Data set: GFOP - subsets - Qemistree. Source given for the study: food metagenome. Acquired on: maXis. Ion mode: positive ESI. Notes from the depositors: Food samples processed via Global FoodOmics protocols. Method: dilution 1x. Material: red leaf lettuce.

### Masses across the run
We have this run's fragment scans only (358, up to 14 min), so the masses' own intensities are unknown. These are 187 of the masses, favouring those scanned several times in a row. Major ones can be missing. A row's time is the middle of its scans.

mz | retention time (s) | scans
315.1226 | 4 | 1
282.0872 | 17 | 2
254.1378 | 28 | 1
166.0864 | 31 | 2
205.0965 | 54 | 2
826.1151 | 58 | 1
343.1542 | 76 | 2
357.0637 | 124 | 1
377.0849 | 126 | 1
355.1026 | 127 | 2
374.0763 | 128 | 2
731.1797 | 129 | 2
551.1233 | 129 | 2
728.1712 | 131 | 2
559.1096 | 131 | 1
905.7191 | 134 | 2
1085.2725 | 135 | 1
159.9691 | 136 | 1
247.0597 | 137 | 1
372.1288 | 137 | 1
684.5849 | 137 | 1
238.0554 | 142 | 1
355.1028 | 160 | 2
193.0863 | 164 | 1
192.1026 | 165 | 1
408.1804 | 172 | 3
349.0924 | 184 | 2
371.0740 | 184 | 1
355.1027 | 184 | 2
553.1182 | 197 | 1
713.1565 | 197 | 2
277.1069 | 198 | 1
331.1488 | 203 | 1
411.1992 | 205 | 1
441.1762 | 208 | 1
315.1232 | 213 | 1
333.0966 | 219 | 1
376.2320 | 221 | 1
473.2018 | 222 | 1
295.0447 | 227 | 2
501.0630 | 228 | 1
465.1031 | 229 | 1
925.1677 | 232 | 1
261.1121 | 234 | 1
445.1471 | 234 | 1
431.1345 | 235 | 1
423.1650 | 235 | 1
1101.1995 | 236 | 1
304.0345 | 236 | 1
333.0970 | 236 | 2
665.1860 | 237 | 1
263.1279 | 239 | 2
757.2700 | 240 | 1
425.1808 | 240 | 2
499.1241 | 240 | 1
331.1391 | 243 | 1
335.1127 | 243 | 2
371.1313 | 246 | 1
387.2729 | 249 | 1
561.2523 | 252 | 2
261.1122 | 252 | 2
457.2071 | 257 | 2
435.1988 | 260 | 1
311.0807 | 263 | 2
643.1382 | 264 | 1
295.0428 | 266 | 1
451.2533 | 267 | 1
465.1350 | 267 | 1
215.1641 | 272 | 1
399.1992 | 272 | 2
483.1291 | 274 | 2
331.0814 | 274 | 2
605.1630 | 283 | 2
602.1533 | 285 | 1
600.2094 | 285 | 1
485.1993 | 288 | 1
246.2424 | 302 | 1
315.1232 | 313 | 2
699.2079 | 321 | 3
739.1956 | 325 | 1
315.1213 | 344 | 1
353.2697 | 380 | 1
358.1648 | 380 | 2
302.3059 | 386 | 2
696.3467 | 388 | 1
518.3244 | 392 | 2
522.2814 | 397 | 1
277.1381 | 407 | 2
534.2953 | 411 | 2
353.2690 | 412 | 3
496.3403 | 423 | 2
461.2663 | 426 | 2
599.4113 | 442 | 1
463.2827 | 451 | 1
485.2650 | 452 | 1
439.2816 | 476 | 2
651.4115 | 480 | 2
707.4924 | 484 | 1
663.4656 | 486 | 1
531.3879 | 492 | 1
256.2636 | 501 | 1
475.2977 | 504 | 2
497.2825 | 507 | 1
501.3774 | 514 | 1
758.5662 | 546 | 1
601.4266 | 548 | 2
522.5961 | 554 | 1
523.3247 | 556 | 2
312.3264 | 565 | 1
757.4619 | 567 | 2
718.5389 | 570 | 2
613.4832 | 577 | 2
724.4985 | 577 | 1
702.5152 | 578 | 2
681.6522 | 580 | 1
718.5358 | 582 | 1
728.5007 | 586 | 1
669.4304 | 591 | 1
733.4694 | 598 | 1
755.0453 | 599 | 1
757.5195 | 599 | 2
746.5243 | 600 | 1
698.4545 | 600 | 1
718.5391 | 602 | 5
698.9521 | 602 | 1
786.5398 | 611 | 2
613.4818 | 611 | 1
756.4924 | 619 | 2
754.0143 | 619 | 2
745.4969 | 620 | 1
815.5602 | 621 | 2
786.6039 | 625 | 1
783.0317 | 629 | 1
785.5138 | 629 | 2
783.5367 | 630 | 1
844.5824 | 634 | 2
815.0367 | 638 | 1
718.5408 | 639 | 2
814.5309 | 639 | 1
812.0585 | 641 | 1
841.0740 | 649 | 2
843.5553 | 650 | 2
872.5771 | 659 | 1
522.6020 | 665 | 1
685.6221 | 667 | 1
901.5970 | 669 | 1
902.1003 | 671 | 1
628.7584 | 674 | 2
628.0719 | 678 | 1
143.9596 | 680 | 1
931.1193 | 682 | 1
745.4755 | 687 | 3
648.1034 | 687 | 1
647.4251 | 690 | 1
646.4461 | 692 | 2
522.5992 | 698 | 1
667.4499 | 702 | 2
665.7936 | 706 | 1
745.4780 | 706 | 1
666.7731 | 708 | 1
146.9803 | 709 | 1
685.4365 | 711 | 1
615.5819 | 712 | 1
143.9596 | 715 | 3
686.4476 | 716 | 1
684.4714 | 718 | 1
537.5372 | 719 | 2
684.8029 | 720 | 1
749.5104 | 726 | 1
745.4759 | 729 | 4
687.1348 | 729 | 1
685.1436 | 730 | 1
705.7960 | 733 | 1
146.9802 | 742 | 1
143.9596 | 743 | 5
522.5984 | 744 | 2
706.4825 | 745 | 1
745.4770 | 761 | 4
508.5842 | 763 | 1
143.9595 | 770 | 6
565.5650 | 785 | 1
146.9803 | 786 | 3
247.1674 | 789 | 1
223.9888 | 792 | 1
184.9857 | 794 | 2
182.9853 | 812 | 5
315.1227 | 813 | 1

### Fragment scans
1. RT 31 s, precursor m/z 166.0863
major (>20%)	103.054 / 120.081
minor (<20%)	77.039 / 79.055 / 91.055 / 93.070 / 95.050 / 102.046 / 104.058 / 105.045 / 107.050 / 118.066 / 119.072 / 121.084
[M+H]+ of Phenylalanine (C9H11NO2); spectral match. c1cccc(CC(N)C(=O)O)c1.
Peak formulas, by exact mass:
- 79.055 C6H7+ from *c1ccccc1
- 91.055 C7H7+ benzyl/tropylium
- 93.070 C7H9+ from *Cc1ccccc1
- 95.050 C6H7O+ (C3H5NO lost)
- 103.054 C8H7+ (CH5NO2 lost)
- 118.066 C8H8N+ (CH4O2 lost)
- 120.081 C8H10N+ phenylalanine immonium

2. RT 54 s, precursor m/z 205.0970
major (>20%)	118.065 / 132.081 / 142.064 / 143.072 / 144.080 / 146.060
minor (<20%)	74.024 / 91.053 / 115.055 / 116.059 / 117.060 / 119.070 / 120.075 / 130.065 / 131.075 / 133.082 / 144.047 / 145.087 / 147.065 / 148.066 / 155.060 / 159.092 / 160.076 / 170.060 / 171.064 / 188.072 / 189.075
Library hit: Tryptophan; C11H12N2O2; [M+H]+; NC(Cc1c[nH]c2ccccc12)C(=O)O.
Peak formulas, by exact mass:
- 91.053 C7H7+ (C4H6N2O2 lost)
- 115.055 C9H7+ (C2H6N2O2 lost)
- 118.065 C8H8N+ from *c1c[nH]c2ccccc12
- 130.065 C9H8N+ indolylmethyl (quinolinium)
- 132.081 C9H10N+ from *Cc1c[nH]c2ccccc12
- 143.072 C10H9N+•
- 144.080 C10H10N+ (CH3NO2 lost)
- 146.060 C9H8NO+ (C2H5NO lost)
- 159.092 C10H11N2+ tryptophan immonium
- 170.060 C11H8NO+ (H2O + NH3 lost)
- 188.072 C11H10NO2+ (NH3 lost)

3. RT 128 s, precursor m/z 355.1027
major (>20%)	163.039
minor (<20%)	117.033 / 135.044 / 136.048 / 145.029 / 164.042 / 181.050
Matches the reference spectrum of Chlorogenic Acid. Formula C16H18O9, ion [M+H]+, structure O=C(C=Cc1ccc(O)c(O)c1)OC1CC(O)(C(=O)O)CC(O)C1O. Ambiguous: Cryptochlorogenic acid (O=C(C=Cc1ccc(O)c(O)c1)OC1C(O)CC(O)(C(=O)O)CC1O) fits too.
Peak formulas, by exact mass:
- 117.033 C8H5O+
- 135.044 C8H7O2+
- 145.029 C9H5O2+
- 163.039 C9H7O3+ (C7H12O6 lost)

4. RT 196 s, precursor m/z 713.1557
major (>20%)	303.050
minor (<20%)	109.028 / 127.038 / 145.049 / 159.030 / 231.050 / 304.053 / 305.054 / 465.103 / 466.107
[M+H]+ of C30H32O20; a weak lead is O=C(O)CC(=O)OCC1OC(Oc2c(-c3ccc(OC4OC(CO)C(O)C(O)C4O)c(O)c3)oc3cc(O)cc(O)c3c2=O)C(O)C(O)C1O or something close to it.
Possible structures for C30H32O20 [M+H]+ (probability):
- O=C(O)CC(=O)OCC1OC(Oc2c(-c3ccc(OC4OC(CO)C(O)C(O)C4O)c(O)c3)oc3cc(O)cc(O)c3c2=O)C(O)C(O)C1O: 0.13
- none of these: 0.87
Peak formulas, by exact mass:
- 303.050 C15H11O7+
- 465.103 C21H21O12+

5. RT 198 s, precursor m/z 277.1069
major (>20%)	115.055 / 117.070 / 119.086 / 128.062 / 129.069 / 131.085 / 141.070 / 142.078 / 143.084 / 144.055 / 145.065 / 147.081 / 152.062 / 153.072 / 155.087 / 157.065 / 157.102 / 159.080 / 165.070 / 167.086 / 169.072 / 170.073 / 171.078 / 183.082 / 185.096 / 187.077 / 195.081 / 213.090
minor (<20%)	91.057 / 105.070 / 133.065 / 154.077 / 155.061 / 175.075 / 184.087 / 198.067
[M+H]+ of C15H16O5; a weak lead is Lactucin, C=C1C(=O)OC2C3C(CO)=CC(=O)C3=C(C)CC(O)C12 or something close to it.
Possible structures for C15H16O5 [M+H]+ (probability):
- Lactucin, C=C1C(=O)OC2C3C(CO)=CC(=O)C3=C(C)CC(O)C12: 0.26
- none of these: 0.74
Peak formulas, by exact mass:
- 105.070 C8H9+ (C7H8O5 lost)
- 115.055 C9H7+ (C6H10O5 lost)
- 117.070 C9H9+ (C6H8O5 lost)
- 119.086 C9H11+ (C6H6O5 lost)
- 128.062 C10H8+•
- 129.069 C10H9+ (C5H8O5 lost)
- 131.085 C10H11+ (C5H6O5 lost)
- 133.065 C9H9O+ (C6H8O4 lost)
- 141.070 C11H9+ (C4H8O5 lost)
- 142.078 C11H10+•
- 145.065 C10H9O+ (C5H8O4 lost)
- 147.081 C10H11O+ (C5H6O4 lost)
- 152.062 C12H8+•
- 157.065 C11H9O+ (C4H8O4 lost)
- 157.102 C12H13+ (C3H4O5 lost)
- 159.080 C11H11O+ (C4H6O4 lost)
- 165.070 C13H9+
- 167.086 C13H11+ (C2H6O5 lost)
- 170.073 C12H10O+•
- 175.075 C11H11O2+ (C4H6O3 lost)
- 185.096 C13H13O+ (C2H4O4 lost)
- 195.081 C14H11O+
- 198.067 C13H10O2+•

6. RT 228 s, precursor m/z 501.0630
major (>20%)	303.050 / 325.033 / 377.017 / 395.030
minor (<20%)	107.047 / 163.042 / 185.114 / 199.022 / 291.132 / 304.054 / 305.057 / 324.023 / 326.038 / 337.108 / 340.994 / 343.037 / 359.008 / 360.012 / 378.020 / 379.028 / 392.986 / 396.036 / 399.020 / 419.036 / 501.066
[M+Na]+ of C21H18O13; a weak lead is Quercetin-3-O-glucuronide, O=C(O)C1OC(Oc2c(-c3ccc(O)c(O)c3)oc3cc(O)cc(O)c3c2=O)C(O)C(O)C1O or something close to it.
Possible structures for C21H18O13 [M+Na]+ (probability):
- Quercetin-3-O-glucuronide, O=C(O)C1OC(Oc2c(-c3ccc(O)c(O)c3)oc3cc(O)cc(O)c3c2=O)C(O)C(O)C1O: 0.30
- Hypolaetin 8-glucuronide, O=C(O)C1OC(Oc2c(O)cc(O)c3c(=O)cc(-c4ccc(O)c(O)c4)oc23)C(O)C(O)C1O: 0.07
- O=C(O)C1OC(Oc2cc3oc(-c4ccc(O)c(O)c4)cc(=O)c3c(O)c2O)C(O)C(O)C1O: 0.05
- none of these: 0.58
Peak formulas, by exact mass:
- 303.050 C15H11O7+ (C6H7NaO6 lost)
- 325.033 C15H10NaO7+ (C6H8O6 lost)
- 399.020 C15H11O13+ (C6H7Na lost)
- 501.066 C21H18NaO13+ precursor

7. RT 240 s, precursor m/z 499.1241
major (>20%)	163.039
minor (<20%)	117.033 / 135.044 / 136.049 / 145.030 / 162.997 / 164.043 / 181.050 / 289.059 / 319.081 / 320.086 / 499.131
Putatively Isochlorogenic acid A (C25H24O12, [M+H-H2O]+): O=C(C=Cc1ccc(O)c(O)c1)OC1CC(O)(C(=O)O)CC(OC(=O)C=Cc2ccc(O)c(O)c2)C1O The isomer Cynarin (O=C(C=Cc1ccc(O)c(O)c1)OC1CC(OC(=O)C=Cc2ccc(O)c(O)c2)(C(=O)O)CC(O)C1O) fits about as well.
Peak formulas, by exact mass:
- 117.033 C8H5O+
- 135.044 C8H7O2+
- 163.039 C9H7O3+
- 181.050 C9H9O4+
- 319.081 C16H15O7+ (C9H8O4 lost)

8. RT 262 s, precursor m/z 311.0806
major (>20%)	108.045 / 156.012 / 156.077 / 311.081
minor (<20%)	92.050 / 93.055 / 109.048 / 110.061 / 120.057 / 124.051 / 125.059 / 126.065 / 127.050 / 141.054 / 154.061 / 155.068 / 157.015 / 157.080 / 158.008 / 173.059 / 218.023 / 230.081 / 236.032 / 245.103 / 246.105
Likely Sulfadimethoxine, COc1cc(NS(=O)(=O)c2ccc(N)cc2)nc(OC)n1 (C12H14N4O4S, [M+H]+). Class: Benzene and substituted derivatives.
Possible structures for C12H14N4O4S [M+H]+ (probability):
- Sulfadimethoxine, COc1cc(NS(=O)(=O)c2ccc(N)cc2)nc(OC)n1: 0.79
- sulphamoprine, COc1cc(OC)nc(NS(=O)(=O)c2ccc(N)cc2)n1: 0.09
- Sulfadoxine, COc1ncnc(NS(=O)(=O)c2ccc(N)cc2)c1OC: 0.05
- none of these: 0.07
Peak formulas, by exact mass:
- 92.050 C6H6N+ from *c1ccc(N)cc1
- 108.045 C6H6NO+
- 154.061 C6H8N3O2+ from *Nc1cc(OC)nc(OC)n1
- 156.012 C6H6NO2S+ from *S(=O)(=O)c1ccc(N)cc1
- 156.077 C6H10N3O2+ from *Nc1cc(OC)nc(OC)n1
- 218.023 C6H8N3O4S+ from *S(=O)(=O)Nc1cc(OC)nc(OC)n1
- 245.103 C12H13N4O2+ (H2O2S lost)
- 311.081 C12H15N4O4S+ precursor

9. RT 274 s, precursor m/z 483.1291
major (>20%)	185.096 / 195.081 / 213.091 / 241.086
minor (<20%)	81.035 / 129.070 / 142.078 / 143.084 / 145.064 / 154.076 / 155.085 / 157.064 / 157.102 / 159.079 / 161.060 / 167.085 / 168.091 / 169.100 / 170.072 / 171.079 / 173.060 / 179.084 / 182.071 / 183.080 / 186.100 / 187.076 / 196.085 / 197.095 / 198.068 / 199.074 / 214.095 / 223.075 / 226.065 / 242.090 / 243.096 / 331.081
Likely lactucopicrin, C=C1C(=O)OC2C3C(COC(=O)C(=O)O)=CC(=O)C3=C(C)CC(OC(=O)Cc3ccc(O)cc3)C12 or a close isomer (C25H22O10, [M+H]+).
Possible structures for C25H22O10 [M+H]+ (probability):
- lactucopicrin, C=C1C(=O)OC2C3C(COC(=O)C(=O)O)=CC(=O)C3=C(C)CC(OC(=O)Cc3ccc(O)cc3)C12: 0.48
- none of these: 0.52
Peak formulas, by exact mass:
- 129.070 C10H9+
- 145.064 C10H9O+
- 157.102 C12H13+
- 167.085 C13H11+
- 183.080 C13H11O+
- 185.096 C13H13O+
- 187.076 C12H11O2+
- 195.081 C14H11O+
- 197.095 C14H13O+
- 198.068 C13H10O2+•
- 213.091 C14H13O2+
- 223.075 C15H11O2+
- 241.086 C15H13O3+

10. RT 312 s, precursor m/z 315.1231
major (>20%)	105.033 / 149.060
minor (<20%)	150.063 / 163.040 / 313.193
Likely Diethylene glycol dibenzoate, O=C(OCCOCCOC(=O)c1ccccc1)c1ccccc1 or a close isomer (C18H18O5, [M+H]+).
Possible structures for C18H18O5 [M+H]+ (probability):
- Diethylene glycol dibenzoate, O=C(OCCOCCOC(=O)c1ccccc1)c1ccccc1: 0.42
- none of these: 0.58
Peak formulas, by exact mass:
- 105.033 C7H5O+
- 149.060 C9H9O2+ (C9H10O3 lost)

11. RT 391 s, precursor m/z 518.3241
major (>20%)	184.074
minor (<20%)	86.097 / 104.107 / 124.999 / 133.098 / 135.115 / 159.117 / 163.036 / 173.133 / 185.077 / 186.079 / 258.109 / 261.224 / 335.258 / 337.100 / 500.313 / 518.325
lysophosphatidylcholine; LPC 18:3; C26H48NO7P; [M+H]+.
Peak formulas, by exact mass:
- 104.107 C5H14NO+
- 184.074 C5H15NO4P+
- 500.313 C26H47NO6P+ (H2O lost)
- 518.325 C26H49NO7P+ precursor

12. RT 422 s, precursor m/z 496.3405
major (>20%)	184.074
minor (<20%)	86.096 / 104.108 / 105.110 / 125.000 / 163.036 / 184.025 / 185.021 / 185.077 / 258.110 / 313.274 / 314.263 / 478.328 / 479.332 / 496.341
LPC 16:0, C24H50NO7P, [M+H]+; lysophosphatidylcholine by its class-specific fragments.
Peak formulas, by exact mass:
- 86.096 C5H12N+
- 104.108 C5H14NO+
- 125.000 C2H6O4P+
- 184.074 C5H15NO4P+
- 313.274 C19H37O3+ (C5H14NO4P lost)
- 496.341 C24H51NO7P+ precursor

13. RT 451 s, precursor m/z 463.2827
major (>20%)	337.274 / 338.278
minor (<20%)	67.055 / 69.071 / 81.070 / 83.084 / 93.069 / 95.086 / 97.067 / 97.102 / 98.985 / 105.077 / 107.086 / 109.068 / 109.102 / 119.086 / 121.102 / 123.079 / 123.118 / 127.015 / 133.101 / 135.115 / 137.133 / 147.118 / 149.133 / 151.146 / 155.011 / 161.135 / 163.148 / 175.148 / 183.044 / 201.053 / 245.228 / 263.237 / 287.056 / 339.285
[M+H]+ of C23H43O7P; a weak lead is CCCCCC=CCC=CCCCCCCCC(=O)OCC(O)COP(=O)(O)OCC or something close to it. Class: Glycerophospholipids.
Possible structures for C23H43O7P [M+H]+ (probability):
- CCCCCC=CCC=CCCCCCCCC(=O)OCC(O)COP(=O)(O)OCC: 0.41
- CCCCCC=CCC=CCCCCCCCC(=O)OC(CO)COP(=O)(O)OCC (in silico): 0.05
- none of these: 0.54
Peak formulas, by exact mass:
- 81.070 C6H9+
- 95.086 C7H11+
- 98.985 H4O4P+
- 109.102 C8H13+
- 123.118 C9H15+
- 127.015 C2H8O4P+
- 155.011 C3H8O5P+
- 183.044 C12H7O2+
- 201.053 C5H14O6P+
- 263.237 C18H31O+
- 337.274 C21H37O3+ (C2H7O4P lost)

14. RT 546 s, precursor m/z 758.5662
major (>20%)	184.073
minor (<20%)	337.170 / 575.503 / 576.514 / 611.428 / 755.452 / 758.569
[M+H]+ of PC 34:2, C42H80NO8P (rule-based lipid annotation).
Peak formulas, by exact mass:
- 184.073 C5H15NO4P+
- 575.503 C37H67O4+ (C5H14NO4P lost)
- 758.569 C42H81NO8P+ precursor

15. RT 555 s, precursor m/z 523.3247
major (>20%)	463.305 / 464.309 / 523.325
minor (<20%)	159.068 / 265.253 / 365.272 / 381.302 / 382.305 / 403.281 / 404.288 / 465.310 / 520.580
[M+Na]+ of C27H48O8; a weak lead is 2,3-diacetyloxypropyl 12-acetyloxyoctadecanoate, CCCCCCC(CCCCCCCCCCC(=O)OCC(COC(C)=O)OC(C)=O)OC(C)=O or something close to it.
Possible structures for C27H48O8 [M+Na]+ (probability):
- 2,3-diacetyloxypropyl 12-acetyloxyoctadecanoate, CCCCCCC(CCCCCCCCCCC(=O)OCC(COC(C)=O)OC(C)=O)OC(C)=O: 0.37
- 1,3-diacetyloxypropan-2-yl 12-acetyloxyoctadecanoate, CCCCCCC(CCCCCCCCCCC(=O)OC(COC(C)=O)COC(C)=O)OC(C)=O: 0.07
- CCCCCCCC(CCCCCCCCCC(=O)OCC(COC(C)=O)OC(C)=O)OC(C)=O: 0.06
- 2,3-diacetyloxypropyl 3-acetyloxyoctadecanoate, CCCCCCCCCCCCCCCC(CC(=O)OCC(COC(C)=O)OC(C)=O)OC(C)=O: 0.03
- none of these: 0.47
Peak formulas, by exact mass:
- 403.281 C23H40NaO4+ (C4H8O4 lost)
- 463.305 C27H43O6+
- 523.325 C27H48NaO8+ precursor

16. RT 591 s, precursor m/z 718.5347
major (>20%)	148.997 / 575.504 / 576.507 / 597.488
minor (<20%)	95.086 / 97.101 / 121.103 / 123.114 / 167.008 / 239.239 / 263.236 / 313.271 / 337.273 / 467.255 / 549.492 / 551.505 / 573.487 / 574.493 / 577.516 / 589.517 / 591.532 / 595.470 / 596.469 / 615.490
[M+NH4]+ of C39H73O8P; a weak lead is 1-palmitoyl-2-linoleoyl-glycero-3-phosphoethanol, CCCCCC=CCC=CCCCCCCCC(=O)OC(COC(=O)CCCCCCCCCCCCCCC)COP(=O)(O)OCC or something close to it.
Peak formulas, by exact mass:
- 337.273 C21H37O3+
- 573.487 C37H65O4+
- 575.504 C37H67O4+
- 595.470 C32H68O7P+ (C7H9NO lost)
- 596.469 C38H62NO4+
- 597.488 C32H70O7P+ (C7H7NO lost)

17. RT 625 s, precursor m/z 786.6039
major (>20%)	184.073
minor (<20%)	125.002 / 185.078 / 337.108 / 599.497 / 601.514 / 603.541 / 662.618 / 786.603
phosphatidylcholine; PC 36:2; C44H84NO8P; [M+H]+.
Peak formulas, by exact mass:
- 184.073 C5H15NO4P+
- 786.603 C44H85NO8P+ precursor

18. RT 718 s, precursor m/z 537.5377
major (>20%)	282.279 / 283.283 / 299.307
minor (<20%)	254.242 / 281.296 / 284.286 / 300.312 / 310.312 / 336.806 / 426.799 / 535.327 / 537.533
[M+H]+ of C34H68N2O2; a weak lead is N-[2-(hexadecanoylamino)ethyl]hexadecanamide, CCCCCCCCCCCCCCCC(=O)NCCNC(=O)CCCCCCCCCCCCCCC or something close to it.
Peak formulas, by exact mass:
- 281.296 C18H37N2+
- 282.279 C18H36NO+
- 299.307 C18H39N2O+
- 537.533 C34H69N2O2+ precursor

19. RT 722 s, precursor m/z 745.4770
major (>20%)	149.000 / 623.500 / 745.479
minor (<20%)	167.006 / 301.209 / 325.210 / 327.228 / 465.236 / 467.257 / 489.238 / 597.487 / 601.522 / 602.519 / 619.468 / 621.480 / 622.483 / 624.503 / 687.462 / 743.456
Ion C41H71NaO8P+, likely [M+Na]+ of C41H71O8P; structure open. A better scan would help confirm this.
Peak formulas, by exact mass:
- 467.257 C25H40O6P+
- 489.238 C25H39NaO6P+
- 623.500 C39H68NaO4+ (C2H3O4P lost)
- 745.479 C41H71NaO8P+ precursor

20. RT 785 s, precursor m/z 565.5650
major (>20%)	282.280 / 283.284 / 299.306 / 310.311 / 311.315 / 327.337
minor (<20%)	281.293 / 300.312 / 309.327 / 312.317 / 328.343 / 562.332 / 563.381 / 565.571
[M+H]+ of C36H72N2O2; a weak lead is N-[2-(hexadecanoylamino)ethyl]octadecanamide, CCCCCCCCCCCCCCCCCC(=O)NCCNC(=O)CCCCCCCCCCCCCCC or something close to it.
Peak formulas, by exact mass:
- 282.280 C18H36NO+
- 299.306 C18H39N2O+
- 309.327 C20H41N2+
- 310.311 C20H40NO+
- 327.337 C20H43N2O+
- 565.571 C36H73N2O2+ precursor

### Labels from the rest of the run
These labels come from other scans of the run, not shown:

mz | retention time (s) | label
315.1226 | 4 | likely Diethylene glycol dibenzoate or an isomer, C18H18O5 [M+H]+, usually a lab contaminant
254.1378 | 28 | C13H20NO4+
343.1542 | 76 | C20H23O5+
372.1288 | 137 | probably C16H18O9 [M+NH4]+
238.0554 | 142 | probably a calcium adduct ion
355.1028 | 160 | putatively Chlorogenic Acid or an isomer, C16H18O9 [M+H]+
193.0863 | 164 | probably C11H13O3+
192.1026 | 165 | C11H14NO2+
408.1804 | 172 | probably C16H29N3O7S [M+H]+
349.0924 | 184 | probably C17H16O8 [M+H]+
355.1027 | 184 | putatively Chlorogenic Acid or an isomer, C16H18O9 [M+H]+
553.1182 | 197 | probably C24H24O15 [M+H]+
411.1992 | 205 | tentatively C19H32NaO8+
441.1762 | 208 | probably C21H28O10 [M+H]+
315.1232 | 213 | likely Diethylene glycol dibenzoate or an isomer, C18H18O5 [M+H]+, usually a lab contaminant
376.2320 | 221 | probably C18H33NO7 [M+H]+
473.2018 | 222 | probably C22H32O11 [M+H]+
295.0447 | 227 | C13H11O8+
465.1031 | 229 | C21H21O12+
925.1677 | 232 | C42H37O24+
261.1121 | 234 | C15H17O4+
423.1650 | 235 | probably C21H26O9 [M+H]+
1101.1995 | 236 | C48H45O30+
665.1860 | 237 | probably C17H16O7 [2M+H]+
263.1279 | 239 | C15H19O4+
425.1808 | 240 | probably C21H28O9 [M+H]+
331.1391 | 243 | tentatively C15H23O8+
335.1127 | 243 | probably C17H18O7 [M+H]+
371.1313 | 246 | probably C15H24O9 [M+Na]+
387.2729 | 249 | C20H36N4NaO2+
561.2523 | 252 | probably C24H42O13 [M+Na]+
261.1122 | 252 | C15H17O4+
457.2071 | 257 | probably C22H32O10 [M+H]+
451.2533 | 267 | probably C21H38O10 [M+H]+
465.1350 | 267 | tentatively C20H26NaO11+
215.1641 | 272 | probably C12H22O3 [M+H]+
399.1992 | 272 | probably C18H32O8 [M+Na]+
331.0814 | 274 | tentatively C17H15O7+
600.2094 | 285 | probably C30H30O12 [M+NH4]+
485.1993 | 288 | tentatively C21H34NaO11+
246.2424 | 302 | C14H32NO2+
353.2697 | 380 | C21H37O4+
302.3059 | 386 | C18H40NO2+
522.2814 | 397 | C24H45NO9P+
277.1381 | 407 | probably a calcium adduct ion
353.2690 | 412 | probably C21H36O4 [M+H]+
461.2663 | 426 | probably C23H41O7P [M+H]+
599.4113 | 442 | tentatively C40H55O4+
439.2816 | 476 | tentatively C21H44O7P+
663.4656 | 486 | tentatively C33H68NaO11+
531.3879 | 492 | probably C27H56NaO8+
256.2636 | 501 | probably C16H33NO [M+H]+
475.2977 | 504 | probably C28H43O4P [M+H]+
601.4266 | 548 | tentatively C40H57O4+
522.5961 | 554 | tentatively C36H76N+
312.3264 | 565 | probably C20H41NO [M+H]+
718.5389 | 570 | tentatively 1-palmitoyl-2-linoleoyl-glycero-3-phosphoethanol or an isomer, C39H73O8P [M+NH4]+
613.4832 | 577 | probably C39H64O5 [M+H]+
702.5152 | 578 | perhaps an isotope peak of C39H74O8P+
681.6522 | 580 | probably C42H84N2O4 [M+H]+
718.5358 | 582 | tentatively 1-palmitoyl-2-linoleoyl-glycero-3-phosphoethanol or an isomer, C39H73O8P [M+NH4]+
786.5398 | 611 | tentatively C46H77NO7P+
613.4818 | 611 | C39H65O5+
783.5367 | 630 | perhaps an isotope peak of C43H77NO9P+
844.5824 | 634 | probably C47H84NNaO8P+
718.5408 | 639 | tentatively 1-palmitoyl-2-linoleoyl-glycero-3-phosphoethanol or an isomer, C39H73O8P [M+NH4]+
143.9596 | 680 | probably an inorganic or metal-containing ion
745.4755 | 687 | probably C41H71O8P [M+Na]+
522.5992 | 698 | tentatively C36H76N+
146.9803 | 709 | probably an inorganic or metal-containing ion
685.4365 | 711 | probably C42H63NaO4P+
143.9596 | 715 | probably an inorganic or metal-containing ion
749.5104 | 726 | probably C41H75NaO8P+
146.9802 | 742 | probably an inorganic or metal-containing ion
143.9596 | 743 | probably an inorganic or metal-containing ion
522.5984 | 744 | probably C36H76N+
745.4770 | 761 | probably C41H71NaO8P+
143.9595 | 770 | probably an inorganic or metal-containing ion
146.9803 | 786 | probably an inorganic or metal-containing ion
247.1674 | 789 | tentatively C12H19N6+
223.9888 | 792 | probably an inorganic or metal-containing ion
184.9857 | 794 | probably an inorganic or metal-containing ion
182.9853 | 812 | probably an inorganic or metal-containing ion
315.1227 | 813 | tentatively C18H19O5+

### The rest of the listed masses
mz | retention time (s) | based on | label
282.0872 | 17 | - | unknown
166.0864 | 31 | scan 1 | putatively Phenylalanine, C9H11NO2 [M+H]+
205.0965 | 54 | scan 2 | putatively Tryptophan, C11H12N2O2 [M+H]+
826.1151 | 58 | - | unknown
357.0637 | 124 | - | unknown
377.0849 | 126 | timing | probably [M+Na]+ of the molecule that gives 355.1026 (putatively Chlorogenic Acid or an isomer)
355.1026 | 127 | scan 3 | putatively Chlorogenic Acid or an isomer, C16H18O9 [M+H]+
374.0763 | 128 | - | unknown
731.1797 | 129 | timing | probably [2M+Na]+ of the molecule that gives 355.1026 (putatively Chlorogenic Acid or an isomer)
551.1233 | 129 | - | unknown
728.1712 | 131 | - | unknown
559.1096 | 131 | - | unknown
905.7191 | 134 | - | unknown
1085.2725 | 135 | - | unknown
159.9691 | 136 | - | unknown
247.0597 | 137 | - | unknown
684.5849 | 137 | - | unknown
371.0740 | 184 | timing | probably [M+Na]+ of the molecule that gives 349.0924 (C17H16O8)
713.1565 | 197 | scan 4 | tentatively O=C(O)CC(=O)OCC1OC(Oc2c(-c3ccc(OC4OC(CO)C(O)C(O)C4O)c(O)c3)oc3cc(O)cc(O)c3c2=O)C(O)C(O)C1O or an isomer, C30H32O20 [M+H]+
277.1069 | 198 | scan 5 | tentatively Lactucin or an isomer, C15H16O5 [M+H]+
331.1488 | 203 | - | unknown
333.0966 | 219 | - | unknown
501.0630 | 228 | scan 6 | tentatively Quercetin-3-O-glucuronide or an isomer, C21H18O13 [M+Na]+
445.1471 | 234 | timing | probably [M+Na]+ of the molecule that gives 423.1650 (C21H26O9)
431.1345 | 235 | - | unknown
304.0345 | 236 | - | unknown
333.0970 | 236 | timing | probably [M+H]+ of the molecule that gives 665.1860 (C17H16O7)
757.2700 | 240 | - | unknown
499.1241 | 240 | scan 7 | putatively Isochlorogenic acid A or an isomer, C25H24O12 [M+H-H2O]+
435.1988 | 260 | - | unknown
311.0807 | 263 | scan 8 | likely Sulfadimethoxine, C12H14N4O4S [M+H]+, often an added standard
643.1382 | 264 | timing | probably [2M+Na]+ of the molecule that gives 311.0807 (likely Sulfadimethoxine), often an added standard
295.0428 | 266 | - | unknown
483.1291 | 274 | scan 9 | likely lactucopicrin or an isomer, C25H22O10 [M+H]+
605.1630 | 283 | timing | probably [M+Na]+ of the molecule that gives 600.2094 (C30H30O12)
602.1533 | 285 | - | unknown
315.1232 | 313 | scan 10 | likely Diethylene glycol dibenzoate or an isomer, C18H18O5 [M+H]+, usually a lab contaminant
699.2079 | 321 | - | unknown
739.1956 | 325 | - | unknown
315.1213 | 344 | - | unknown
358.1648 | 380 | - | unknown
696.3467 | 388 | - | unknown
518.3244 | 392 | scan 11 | LPC 18:3, C26H48NO7P [M+H]+
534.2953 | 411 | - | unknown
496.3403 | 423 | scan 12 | LPC 16:0, C24H50NO7P [M+H]+
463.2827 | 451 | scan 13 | tentatively CCCCCC=CCC=CCCCCCCCC(=O)OCC(O)COP(=O)(O)OCC or an isomer, C23H43O7P [M+H]+
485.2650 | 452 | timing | probably [M+Na]+ of the molecule that gives 463.2827 (tentatively CCCCCC=CCC=CCCCCCCCC(=O)OCC(O)COP(=O)(O)OCC or an isomer)
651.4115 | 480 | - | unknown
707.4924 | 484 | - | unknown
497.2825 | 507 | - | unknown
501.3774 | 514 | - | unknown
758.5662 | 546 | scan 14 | PC 34:2, C42H80NO8P [M+H]+
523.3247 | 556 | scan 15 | tentatively 2,3-diacetyloxypropyl 12-acetyloxyoctadecanoate or an isomer, C27H48O8 [M+Na]+
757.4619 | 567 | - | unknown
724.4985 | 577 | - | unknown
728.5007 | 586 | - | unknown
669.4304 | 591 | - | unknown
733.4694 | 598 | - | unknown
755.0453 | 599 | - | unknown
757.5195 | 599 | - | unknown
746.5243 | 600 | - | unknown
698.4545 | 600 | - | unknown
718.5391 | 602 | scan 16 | tentatively 1-palmitoyl-2-linoleoyl-glycero-3-phosphoethanol or an isomer, C39H73O8P [M+NH4]+
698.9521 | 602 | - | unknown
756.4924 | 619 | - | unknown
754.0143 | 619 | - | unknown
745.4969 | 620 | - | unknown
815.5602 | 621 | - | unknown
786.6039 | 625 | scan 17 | PC 36:2, C44H84NO8P [M+H]+
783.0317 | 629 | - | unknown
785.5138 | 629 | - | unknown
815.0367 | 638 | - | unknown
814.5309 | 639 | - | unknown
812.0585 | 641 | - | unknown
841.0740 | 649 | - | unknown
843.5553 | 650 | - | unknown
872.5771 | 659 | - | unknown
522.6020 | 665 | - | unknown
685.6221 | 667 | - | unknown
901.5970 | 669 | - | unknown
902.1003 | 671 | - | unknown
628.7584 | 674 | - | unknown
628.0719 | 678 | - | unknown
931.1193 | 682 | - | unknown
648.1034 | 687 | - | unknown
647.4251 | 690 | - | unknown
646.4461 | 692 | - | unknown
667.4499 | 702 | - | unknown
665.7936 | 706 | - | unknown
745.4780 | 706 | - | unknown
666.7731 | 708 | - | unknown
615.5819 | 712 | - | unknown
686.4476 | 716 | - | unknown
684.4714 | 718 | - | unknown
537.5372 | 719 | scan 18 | tentatively N-[2-(hexadecanoylamino)ethyl]hexadecanamide or an isomer, C34H68N2O2 [M+H]+, usually a lab contaminant
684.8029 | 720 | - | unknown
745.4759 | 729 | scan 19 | probably C41H71O8P [M+Na]+
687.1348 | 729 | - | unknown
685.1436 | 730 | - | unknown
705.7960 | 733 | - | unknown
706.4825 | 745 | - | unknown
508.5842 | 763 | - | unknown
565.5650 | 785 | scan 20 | tentatively N-[2-(hexadecanoylamino)ethyl]octadecanamide or an isomer, C36H72N2O2 [M+H]+, usually a lab contaminant

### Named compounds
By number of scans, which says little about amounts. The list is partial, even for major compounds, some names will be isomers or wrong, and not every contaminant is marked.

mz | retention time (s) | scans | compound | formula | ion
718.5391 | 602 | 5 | tentatively 1-palmitoyl-2-linoleoyl-glycero-3-phosphoethanol or an isomer | C39H73O8P | [M+NH4]+
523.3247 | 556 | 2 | tentatively 2,3-diacetyloxypropyl 12-acetyloxyoctadecanoate or an isomer | C27H48O8 | [M+Na]+
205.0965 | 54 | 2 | putatively Tryptophan | C11H12N2O2 | [M+H]+
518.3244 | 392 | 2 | LPC 18:3 | C26H48NO7P | [M+H]+
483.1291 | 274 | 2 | likely lactucopicrin or an isomer | C25H22O10 | [M+H]+
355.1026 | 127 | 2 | putatively Chlorogenic Acid or an isomer | C16H18O9 | [M+H]+
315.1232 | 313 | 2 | likely Diethylene glycol dibenzoate or an isomer, usually a lab contaminant | C18H18O5 | [M+H]+
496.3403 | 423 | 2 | LPC 16:0 | C24H50NO7P | [M+H]+
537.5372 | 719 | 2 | tentatively N-[2-(hexadecanoylamino)ethyl]hexadecanamide or an isomer, usually a lab contaminant | C34H68N2O2 | [M+H]+
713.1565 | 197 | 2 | tentatively O=C(O)CC(=O)OCC1OC(Oc2c(-c3ccc(OC4OC(CO)C(O)C(O)C4O)c(O)c3)oc3cc(O)cc(O)c3c2=O)C(O)C(O)C1O or an isomer | C30H32O20 | [M+H]+
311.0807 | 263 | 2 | likely Sulfadimethoxine, often an added standard | C12H14N4O4S | [M+H]+
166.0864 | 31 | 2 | putatively Phenylalanine | C9H11NO2 | [M+H]+
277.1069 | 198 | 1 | tentatively Lactucin or an isomer | C15H16O5 | [M+H]+
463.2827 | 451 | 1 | tentatively CCCCCC=CCC=CCCCCCCCC(=O)OCC(O)COP(=O)(O)OCC or an isomer | C23H43O7P | [M+H]+
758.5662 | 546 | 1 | PC 34:2 | C42H80NO8P | [M+H]+
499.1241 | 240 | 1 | putatively Isochlorogenic acid A or an isomer | C25H24O12 | [M+H-H2O]+
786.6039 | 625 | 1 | PC 36:2 | C44H84NO8P | [M+H]+
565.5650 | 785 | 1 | tentatively N-[2-(hexadecanoylamino)ethyl]octadecanamide or an isomer, usually a lab contaminant | C36H72N2O2 | [M+H]+
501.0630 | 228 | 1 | tentatively Quercetin-3-O-glucuronide or an isomer | C21H18O13 | [M+Na]+